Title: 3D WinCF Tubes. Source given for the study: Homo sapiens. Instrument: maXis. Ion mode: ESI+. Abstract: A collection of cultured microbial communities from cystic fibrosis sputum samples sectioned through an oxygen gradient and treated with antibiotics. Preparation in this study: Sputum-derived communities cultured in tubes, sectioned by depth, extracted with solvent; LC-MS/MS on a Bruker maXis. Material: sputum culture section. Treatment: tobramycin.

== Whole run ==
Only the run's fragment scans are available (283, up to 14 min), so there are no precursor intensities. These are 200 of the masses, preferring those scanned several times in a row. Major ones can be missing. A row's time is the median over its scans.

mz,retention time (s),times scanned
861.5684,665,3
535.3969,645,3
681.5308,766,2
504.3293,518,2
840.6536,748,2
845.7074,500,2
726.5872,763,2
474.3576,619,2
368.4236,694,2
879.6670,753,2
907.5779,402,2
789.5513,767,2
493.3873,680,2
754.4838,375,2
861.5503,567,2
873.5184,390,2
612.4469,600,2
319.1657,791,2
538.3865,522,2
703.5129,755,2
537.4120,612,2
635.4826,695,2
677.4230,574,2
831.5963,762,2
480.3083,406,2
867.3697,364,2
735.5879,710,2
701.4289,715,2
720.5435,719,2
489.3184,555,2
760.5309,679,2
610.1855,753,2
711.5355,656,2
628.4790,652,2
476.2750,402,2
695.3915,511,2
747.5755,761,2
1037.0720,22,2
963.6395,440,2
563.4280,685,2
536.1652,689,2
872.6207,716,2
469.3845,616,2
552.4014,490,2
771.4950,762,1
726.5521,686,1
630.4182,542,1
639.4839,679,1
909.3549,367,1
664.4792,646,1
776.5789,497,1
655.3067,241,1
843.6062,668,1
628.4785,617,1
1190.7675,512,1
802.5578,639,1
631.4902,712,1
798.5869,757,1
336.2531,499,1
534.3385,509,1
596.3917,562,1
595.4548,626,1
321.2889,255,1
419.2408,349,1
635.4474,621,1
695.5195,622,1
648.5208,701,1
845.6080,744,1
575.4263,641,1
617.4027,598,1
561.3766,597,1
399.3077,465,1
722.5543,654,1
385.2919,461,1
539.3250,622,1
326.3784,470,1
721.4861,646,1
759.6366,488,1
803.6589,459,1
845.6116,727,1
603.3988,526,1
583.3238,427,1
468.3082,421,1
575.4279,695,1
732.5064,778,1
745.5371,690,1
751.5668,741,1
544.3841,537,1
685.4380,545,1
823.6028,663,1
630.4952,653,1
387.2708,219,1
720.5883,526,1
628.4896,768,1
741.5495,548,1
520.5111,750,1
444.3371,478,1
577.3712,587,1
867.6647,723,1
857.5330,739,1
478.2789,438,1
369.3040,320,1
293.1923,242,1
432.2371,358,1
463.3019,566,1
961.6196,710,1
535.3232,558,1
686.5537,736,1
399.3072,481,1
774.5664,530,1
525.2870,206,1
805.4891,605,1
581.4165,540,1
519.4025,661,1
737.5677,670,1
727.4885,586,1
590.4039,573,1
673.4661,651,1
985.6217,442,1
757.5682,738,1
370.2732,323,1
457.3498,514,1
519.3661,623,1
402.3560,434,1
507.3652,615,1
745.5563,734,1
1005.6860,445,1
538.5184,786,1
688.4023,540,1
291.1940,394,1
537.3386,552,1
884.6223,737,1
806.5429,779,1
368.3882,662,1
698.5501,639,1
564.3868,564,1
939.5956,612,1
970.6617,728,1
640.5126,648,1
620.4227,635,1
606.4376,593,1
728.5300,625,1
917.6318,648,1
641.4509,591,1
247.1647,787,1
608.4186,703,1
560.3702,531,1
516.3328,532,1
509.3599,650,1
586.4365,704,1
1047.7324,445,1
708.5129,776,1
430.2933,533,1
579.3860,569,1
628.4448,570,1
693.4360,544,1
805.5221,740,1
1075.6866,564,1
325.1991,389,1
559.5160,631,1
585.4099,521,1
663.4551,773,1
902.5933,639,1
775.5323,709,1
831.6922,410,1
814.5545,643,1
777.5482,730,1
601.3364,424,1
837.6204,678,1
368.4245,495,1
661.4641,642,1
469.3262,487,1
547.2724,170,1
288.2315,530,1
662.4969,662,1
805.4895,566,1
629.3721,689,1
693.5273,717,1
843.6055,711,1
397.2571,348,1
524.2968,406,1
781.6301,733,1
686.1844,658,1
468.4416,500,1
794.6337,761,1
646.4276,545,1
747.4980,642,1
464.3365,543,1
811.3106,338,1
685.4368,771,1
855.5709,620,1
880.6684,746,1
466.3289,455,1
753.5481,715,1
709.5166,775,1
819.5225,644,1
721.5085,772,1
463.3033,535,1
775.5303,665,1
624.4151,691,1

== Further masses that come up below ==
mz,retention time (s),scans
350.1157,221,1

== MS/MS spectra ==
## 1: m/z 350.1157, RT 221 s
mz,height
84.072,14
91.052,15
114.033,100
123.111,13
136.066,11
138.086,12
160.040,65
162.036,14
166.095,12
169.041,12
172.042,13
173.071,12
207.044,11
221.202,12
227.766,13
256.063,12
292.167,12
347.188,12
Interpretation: Tentatively Ampicillin, CC1(C)SC2C(NC(=O)C(N)c3ccccc3)C(=O)N2C1C(=O)O or a related isomer (C16H19N3O4S, [M+H]+). Class: Lactams.
Peak formulas, by exact mass:
- 256.063 C11H14NO4S+ (C5H6N2 lost)
- 173.071 C10H9N2O+
- 172.042 C7H10NO2S+
- 169.041 C7H9N2OS+
- 162.036 C9H8NS+
- 138.086 C3H12N3O3+

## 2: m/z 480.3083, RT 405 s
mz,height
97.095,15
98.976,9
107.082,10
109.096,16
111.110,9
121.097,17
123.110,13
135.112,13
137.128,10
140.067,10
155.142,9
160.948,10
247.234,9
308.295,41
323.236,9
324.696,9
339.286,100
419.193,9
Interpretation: Fragments are those of a lysophosphatidylethanolamine. Mass fits LPE 18:1, C23H46NO7P, as [M+H]+. The chain is known only by its carbons and double bonds.
Peak formulas, by exact mass:
- 339.286 C21H39O3+
- 308.295 C20H38NO+
- 155.142 C10H19O+

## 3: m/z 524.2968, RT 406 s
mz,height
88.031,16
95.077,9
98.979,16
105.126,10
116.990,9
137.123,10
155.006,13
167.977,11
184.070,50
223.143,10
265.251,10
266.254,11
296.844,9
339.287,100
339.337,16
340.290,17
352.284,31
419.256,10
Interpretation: Ion C24H47NO9P+, likely [M+H]+ of C24H46NO9P; structure open. Class: Glycerophospholipids.
Peak formulas, by exact mass:
- 419.256 C21H40O6P+
- 352.284 C21H38NO3+
- 339.287 C21H39O3+
- 265.251 C18H33O+

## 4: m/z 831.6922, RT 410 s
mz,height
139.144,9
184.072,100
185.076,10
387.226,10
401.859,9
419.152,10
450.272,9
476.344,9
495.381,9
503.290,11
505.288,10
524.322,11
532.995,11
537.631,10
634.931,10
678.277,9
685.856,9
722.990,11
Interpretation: Tentatively the lipid SM 42:0;O4 (C47H97N2O8P, [M+H-H2O]+). A better scan would help confirm this.
Peak formulas, by exact mass:
- 495.381 C26H56O6P+
- 184.072 C5H15NO4P+

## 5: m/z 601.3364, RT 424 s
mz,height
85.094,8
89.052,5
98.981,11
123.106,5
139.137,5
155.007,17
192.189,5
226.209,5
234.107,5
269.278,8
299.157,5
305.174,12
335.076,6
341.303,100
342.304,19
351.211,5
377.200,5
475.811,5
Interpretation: Tentatively the lipid LPI 18:0 (C27H53O12P, [M+H]+).
Peak formulas, by exact mass:
- 341.303 C21H41O3+
- 305.174 C18H25O4+

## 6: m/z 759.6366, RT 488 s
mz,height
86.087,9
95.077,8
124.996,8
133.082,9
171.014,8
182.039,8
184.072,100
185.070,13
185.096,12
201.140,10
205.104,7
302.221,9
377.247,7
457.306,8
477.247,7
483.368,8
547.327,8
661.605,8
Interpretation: SM 38:1;O2, C43H87N2O6P, [M+H]+; sphingomyelin by its class-specific fragments. Sum composition; the individual chains are not resolved.
Peak formulas, by exact mass:
- 185.096 C13H13O+
- 185.070 C11H9N2O+
- 184.072 C5H15NO4P+

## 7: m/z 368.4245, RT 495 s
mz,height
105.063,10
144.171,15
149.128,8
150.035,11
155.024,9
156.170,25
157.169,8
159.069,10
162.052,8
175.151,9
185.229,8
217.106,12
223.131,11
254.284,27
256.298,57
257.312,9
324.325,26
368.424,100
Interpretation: Ion C25H54N+, likely [M]+ of C25H54N; structure open.

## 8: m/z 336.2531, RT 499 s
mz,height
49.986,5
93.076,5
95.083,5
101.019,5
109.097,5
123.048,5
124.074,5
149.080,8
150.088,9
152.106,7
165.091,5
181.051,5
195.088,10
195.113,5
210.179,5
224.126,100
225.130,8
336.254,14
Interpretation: Ion C20H34NO3+, likely [M+H]+ of C20H33NO3; structure open.
Peak formulas, by exact mass:
- 336.254 C20H34NO3+ (precursor)
- 224.126 C12H18NO3+
- 165.091 C10H13O2+
- 152.106 C9H14NO+

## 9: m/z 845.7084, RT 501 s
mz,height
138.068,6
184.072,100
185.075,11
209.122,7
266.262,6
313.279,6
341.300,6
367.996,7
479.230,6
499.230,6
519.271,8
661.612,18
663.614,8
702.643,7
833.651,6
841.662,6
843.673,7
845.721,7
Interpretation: Likely the lipid PC O-40:2 (C48H94NO7P, [M+NH4]+).
Peak formulas, by exact mass:
- 184.072 C5H15NO4P+

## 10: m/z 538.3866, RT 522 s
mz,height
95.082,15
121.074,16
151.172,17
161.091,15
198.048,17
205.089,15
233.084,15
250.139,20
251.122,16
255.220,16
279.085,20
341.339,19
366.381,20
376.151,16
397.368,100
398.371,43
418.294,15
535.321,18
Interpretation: LPE 22:0, C27H56NO7P, [M+H]+; lysophosphatidylethanolamine by its class-specific fragments.
Peak formulas, by exact mass:
- 397.368 C25H49O3+
- 341.339 C22H45O2+

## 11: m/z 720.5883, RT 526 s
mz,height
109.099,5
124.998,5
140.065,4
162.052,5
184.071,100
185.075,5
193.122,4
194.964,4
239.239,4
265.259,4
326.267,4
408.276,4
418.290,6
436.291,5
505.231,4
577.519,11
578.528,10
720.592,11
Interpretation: Level 3: PC O-32:0 | C40H82NO7P | [M+H]+.
Peak formulas, by exact mass:
- 720.592 C40H83NO7P+ (precursor)
- 578.528 C33H73NO4P+
- 577.519 C37H69O4+
- 326.267 C19H36NO3+
- 193.122 C12H17O2+
- 184.071 C5H15NO4P+

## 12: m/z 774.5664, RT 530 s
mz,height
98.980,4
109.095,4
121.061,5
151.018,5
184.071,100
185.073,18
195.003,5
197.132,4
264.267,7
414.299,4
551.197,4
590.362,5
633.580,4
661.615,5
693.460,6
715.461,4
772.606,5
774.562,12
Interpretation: Tentatively the lipid PC 34:2;O (C42H80NO9P, [M+H]+).
Peak formulas, by exact mass:
- 774.562 C42H81NO9P+ (precursor)
- 633.580 C41H77O4+
- 264.267 C18H34N+
- 197.132 C15H17+
- 195.003 C5H8O6P+
- 184.071 C5H15NO4P+

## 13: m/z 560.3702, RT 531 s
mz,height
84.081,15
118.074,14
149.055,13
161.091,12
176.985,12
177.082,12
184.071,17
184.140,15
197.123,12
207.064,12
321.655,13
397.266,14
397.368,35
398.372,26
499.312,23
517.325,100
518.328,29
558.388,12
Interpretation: Likely the lipid LPE 22:0 (C27H56NO7P, [M+Na]+).
Peak formulas, by exact mass:
- 517.325 C25H51NaO7P+ (C2H5N lost)
- 499.312 C25H49NaO6P+ (C2H7NO lost)
- 397.368 C25H49O3+
- 207.064 C11H11O4+
- 84.081 C5H10N+

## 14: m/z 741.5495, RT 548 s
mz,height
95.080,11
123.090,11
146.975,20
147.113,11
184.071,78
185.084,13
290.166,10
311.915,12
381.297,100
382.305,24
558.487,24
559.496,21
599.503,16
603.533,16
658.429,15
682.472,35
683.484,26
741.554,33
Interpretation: Tentatively the lipid SM 34:1;O3 (C39H79N2O7P, [M+Na]+). A better scan would help confirm this.
Peak formulas, by exact mass:
- 741.554 C39H79N2NaO7P+ (precursor)
- 682.472 C36H70NNaO7P+ (C3H9N lost)

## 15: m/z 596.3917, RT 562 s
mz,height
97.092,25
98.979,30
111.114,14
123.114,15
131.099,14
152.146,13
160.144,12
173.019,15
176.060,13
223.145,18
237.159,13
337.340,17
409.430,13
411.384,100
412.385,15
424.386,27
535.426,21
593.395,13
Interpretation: Tentatively the lipid PS O-23:0 (C29H58NO9P, [M+H]+).
Peak formulas, by exact mass:
- 411.384 C26H51O3+
- 237.159 C11H26O3P+
- 223.145 C10H24O3P+

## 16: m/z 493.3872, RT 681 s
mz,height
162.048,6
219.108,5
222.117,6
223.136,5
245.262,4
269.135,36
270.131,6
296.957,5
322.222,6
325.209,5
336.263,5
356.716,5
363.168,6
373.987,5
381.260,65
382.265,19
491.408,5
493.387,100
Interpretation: Ion C28H54NaO5+, likely [M+Na]+ of C28H54O5; structure open. A better scan would help confirm this.
Chance of each structure for C28H54O5 [M+Na]+:
- 2-ethylhexyl 6-[6-(2-ethylhexoxy)-6-oxohexoxy]hexanoate, CCCCC(CC)COC(=O)CCCCCOCCCCCC(=O)OCC(CC)CCCC (0.17)
- other (0.83)
Peak formulas, by exact mass:
- 493.387 C28H54NaO5+ (precursor)
- 381.260 C20H38NaO5+
- 269.135 C12H22NaO5+

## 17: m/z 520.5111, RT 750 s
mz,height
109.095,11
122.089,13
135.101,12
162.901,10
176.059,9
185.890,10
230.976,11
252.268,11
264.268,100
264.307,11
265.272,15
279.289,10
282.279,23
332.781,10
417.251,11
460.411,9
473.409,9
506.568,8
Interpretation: Cer 18:1;O2/16:0, C34H67NO3, [M+H-H2O]+; ceramide by its class-specific fragments. Double-bond positions are not determined.
Peak formulas, by exact mass:
- 282.279 C18H36NO+
- 264.268 C18H34N+
- 252.268 C17H34N+

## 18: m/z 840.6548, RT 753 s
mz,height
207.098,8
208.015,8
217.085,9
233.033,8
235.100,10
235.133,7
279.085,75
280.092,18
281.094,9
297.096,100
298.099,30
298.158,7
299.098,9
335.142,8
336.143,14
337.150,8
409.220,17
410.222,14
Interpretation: Ion C48H90NO10+, likely [M+NH4]+ of C48H86O10; structure open. A better scan would help confirm this.
Peak formulas, by exact mass:
- 409.220 C22H33O7+
- 337.150 C14H25O9+
- 336.143 C17H22NO6+
- 298.158 C22H20N+
- 297.096 C14H17O7+
- 281.094 C21H13O+
- 279.085 C14H15O6+
- 235.133 C14H19O3+
- 217.085 C13H13O3+

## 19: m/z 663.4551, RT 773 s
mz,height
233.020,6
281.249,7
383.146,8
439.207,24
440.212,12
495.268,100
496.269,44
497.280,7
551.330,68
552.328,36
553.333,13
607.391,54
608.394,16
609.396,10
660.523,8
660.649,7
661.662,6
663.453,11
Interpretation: Likely Tris(2,4-di-tert-butylphenyl)phosphate, CC(C)(C)c1ccc(OP(=O)(Oc2ccc(C(C)(C)C)cc2C(C)(C)C)Oc2ccc(C(C)(C)C)cc2C(C)(C)C)c(C(C)(C)C)c1 (C42H63O4P, [M+H]+). Class: Organic phosphoric acids and derivatives.
Chance of each structure for C42H63O4P [M+H]+:
- Tris(2,4-di-tert-butylphenyl)phosphate, CC(C)(C)c1ccc(OP(=O)(Oc2ccc(C(C)(C)C)cc2C(C)(C)C)Oc2ccc(C(C)(C)C)cc2C(C)(C)C)c(C(C)(C)C)c1 (0.79)
- other (0.21)
Peak formulas, by exact mass:
- 663.453 C42H64O4P+ (precursor)
- 607.391 C38H56O4P+ (C4H8 lost)
- 551.330 C34H48O4P+
- 497.280 C30H42O4P+
- 495.268 C30H40O4P+

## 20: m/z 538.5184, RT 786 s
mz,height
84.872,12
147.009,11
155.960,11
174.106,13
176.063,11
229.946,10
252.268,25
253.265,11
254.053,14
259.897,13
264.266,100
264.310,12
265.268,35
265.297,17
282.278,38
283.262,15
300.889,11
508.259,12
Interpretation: Cer 18:1;O2/16:0, C34H67NO3, [M+H]+; ceramide by its class-specific fragments. Double-bond positions are not determined.
Peak formulas, by exact mass:
- 283.262 C18H35O2+
- 282.278 C18H36NO+
- 264.266 C18H34N+
- 252.268 C17H34N+

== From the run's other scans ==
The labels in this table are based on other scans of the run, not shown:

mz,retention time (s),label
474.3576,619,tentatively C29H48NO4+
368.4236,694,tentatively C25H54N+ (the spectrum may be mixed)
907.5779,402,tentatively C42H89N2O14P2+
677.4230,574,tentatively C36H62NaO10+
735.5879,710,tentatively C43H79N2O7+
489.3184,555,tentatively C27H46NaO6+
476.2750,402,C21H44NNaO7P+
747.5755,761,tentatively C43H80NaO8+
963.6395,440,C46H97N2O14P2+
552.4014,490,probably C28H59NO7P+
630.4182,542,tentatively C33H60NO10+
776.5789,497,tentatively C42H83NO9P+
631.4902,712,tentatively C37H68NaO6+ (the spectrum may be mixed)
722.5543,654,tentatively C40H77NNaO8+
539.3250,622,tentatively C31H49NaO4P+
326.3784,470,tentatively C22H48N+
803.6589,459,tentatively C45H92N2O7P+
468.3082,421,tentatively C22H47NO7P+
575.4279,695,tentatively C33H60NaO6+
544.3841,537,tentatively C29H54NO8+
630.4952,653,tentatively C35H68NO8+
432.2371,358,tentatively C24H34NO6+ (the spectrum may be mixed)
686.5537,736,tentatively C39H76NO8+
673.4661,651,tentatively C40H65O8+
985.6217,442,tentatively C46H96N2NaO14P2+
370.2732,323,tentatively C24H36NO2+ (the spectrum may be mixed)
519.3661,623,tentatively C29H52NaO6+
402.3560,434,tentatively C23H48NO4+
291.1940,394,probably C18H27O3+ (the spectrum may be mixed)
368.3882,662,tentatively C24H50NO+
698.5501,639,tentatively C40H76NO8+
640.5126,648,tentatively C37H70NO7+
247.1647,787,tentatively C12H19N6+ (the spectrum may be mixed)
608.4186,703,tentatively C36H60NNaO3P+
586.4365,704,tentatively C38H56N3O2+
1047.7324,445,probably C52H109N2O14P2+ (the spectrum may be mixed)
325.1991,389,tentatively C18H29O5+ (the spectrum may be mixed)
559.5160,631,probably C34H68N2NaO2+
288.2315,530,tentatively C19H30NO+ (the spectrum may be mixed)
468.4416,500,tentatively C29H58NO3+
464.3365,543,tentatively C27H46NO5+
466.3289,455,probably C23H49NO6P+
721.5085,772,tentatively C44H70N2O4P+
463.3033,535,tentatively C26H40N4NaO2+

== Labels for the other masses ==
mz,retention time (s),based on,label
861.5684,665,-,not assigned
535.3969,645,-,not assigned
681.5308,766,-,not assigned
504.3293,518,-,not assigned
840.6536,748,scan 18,probably C48H86O10 [M+NH4]+
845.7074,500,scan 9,"likely PC O-40:2, C48H94NO7P [M+NH4]+"
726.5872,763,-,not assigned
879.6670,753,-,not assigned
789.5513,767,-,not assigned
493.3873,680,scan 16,probably C28H54O5 [M+Na]+
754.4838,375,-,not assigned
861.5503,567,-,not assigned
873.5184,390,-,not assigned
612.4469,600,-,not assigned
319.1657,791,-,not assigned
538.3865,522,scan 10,"LPE 22:0, C27H56NO7P [M+H]+"
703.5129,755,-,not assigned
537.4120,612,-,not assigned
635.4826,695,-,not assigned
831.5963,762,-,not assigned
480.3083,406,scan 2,"LPE 18:1, C23H46NO7P [M+H]+"
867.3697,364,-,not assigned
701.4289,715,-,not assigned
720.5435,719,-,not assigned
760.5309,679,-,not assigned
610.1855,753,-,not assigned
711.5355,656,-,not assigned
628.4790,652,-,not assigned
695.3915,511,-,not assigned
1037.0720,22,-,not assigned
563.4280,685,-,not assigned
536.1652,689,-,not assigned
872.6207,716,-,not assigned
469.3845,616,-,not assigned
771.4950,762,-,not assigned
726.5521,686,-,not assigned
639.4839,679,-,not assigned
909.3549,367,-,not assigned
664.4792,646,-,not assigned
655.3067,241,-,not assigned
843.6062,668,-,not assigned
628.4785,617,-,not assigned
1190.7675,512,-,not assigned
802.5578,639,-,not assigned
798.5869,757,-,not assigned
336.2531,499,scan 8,probably C20H33NO3 [M+H]+
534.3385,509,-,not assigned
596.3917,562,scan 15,"tentatively PS O-23:0, C29H58NO9P [M+H]+"
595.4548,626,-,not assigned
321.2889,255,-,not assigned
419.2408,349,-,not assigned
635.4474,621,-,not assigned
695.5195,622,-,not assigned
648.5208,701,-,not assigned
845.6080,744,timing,probably [M+Na]+ of the molecule that gives 840.6536 (C48H86O10)
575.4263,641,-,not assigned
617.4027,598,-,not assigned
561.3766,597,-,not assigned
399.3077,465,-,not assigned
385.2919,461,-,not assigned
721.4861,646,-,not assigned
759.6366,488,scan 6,"SM 38:1;O2, C43H87N2O6P [M+H]+"
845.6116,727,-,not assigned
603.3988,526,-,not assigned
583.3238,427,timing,probably [M+H-H2O]+ of the molecule that gives 601.3364 (tentatively LPI 18:0)
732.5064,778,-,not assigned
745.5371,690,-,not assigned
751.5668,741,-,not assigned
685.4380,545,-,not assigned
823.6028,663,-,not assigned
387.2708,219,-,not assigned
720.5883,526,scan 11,"PC O-32:0, C40H82NO7P [M+H]+"
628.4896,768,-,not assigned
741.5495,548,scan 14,"tentatively SM 34:1;O3, C39H79N2O7P [M+Na]+"
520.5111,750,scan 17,"Cer 18:1;O2/16:0, C34H67NO3 [M+H-H2O]+"
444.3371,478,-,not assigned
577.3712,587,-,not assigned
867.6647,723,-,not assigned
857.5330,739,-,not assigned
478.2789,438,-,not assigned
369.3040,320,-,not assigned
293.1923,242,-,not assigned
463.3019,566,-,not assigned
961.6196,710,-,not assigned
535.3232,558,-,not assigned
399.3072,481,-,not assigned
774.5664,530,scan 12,"tentatively PC 34:2;O, C42H80NO9P [M+H]+"
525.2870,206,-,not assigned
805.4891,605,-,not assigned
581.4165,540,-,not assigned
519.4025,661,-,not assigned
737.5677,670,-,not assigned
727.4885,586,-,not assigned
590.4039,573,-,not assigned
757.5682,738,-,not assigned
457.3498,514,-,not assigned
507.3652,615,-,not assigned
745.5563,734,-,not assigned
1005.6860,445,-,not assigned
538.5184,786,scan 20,"Cer 18:1;O2/16:0, C34H67NO3 [M+H]+"
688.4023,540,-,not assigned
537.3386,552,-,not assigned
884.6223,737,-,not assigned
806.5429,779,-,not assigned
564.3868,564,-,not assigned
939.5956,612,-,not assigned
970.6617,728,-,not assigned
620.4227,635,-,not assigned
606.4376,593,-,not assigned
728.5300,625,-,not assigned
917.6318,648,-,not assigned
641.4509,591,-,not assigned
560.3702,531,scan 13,"likely LPE 22:0, C27H56NO7P [M+Na]+"
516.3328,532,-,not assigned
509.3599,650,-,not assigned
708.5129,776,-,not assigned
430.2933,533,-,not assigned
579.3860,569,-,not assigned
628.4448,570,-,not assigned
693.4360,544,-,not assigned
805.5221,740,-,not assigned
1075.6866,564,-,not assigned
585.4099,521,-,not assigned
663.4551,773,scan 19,"likely Tris(2,4-di-tert-butylphenyl)phosphate, C42H63O4P [M+H]+, usually a lab contaminant"
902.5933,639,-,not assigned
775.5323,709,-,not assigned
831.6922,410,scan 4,"tentatively SM 42:0;O4, C47H97N2O8P [M+H-H2O]+"
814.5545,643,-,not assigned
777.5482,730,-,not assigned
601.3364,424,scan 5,"tentatively LPI 18:0, C27H53O12P [M+H]+"
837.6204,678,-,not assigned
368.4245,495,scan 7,probably C25H54N [M]+
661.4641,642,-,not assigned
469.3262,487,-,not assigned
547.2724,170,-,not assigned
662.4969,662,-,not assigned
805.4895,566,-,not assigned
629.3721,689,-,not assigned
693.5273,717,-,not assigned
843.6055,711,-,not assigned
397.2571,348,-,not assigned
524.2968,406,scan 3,probably C24H46NO9P [M+H]+
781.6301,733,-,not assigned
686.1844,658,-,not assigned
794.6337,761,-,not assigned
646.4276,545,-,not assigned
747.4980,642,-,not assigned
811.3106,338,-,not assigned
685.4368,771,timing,"probably [M+Na]+ of the molecule that gives 663.4551 (likely Tris(2,4-di-tert-butylphenyl)phosphate), usually a lab contaminant"
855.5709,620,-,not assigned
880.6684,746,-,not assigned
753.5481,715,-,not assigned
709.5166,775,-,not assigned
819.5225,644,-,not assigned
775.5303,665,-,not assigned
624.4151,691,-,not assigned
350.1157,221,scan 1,"tentatively Ampicillin or an isomer, C16H19N3O4S [M+H]+"

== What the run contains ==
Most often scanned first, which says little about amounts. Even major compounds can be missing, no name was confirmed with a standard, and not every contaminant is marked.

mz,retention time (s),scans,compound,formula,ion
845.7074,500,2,likely PC O-40:2,C48H94NO7P,[M+NH4]+
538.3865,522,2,LPE 22:0,C27H56NO7P,[M+H]+
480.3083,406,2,LPE 18:1,C23H46NO7P,[M+H]+
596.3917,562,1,tentatively PS O-23:0,C29H58NO9P,[M+H]+
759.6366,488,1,SM 38:1;O2,C43H87N2O6P,[M+H]+
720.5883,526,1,PC O-32:0,C40H82NO7P,[M+H]+
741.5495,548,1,tentatively SM 34:1;O3,C39H79N2O7P,[M+Na]+
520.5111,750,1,Cer 18:1;O2/16:0,C34H67NO3,[M+H-H2O]+
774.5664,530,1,tentatively PC 34:2;O,C42H80NO9P,[M+H]+
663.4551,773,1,"likely Tris(2,4-di-tert-butylphenyl)phosphate, usually a lab contaminant",C42H63O4P,[M+H]+
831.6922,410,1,tentatively SM 42:0;O4,C47H97N2O8P,[M+H-H2O]+
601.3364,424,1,tentatively LPI 18:0,C27H53O12P,[M+H]+
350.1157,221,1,tentatively Ampicillin or an isomer,C16H19N3O4S,[M+H]+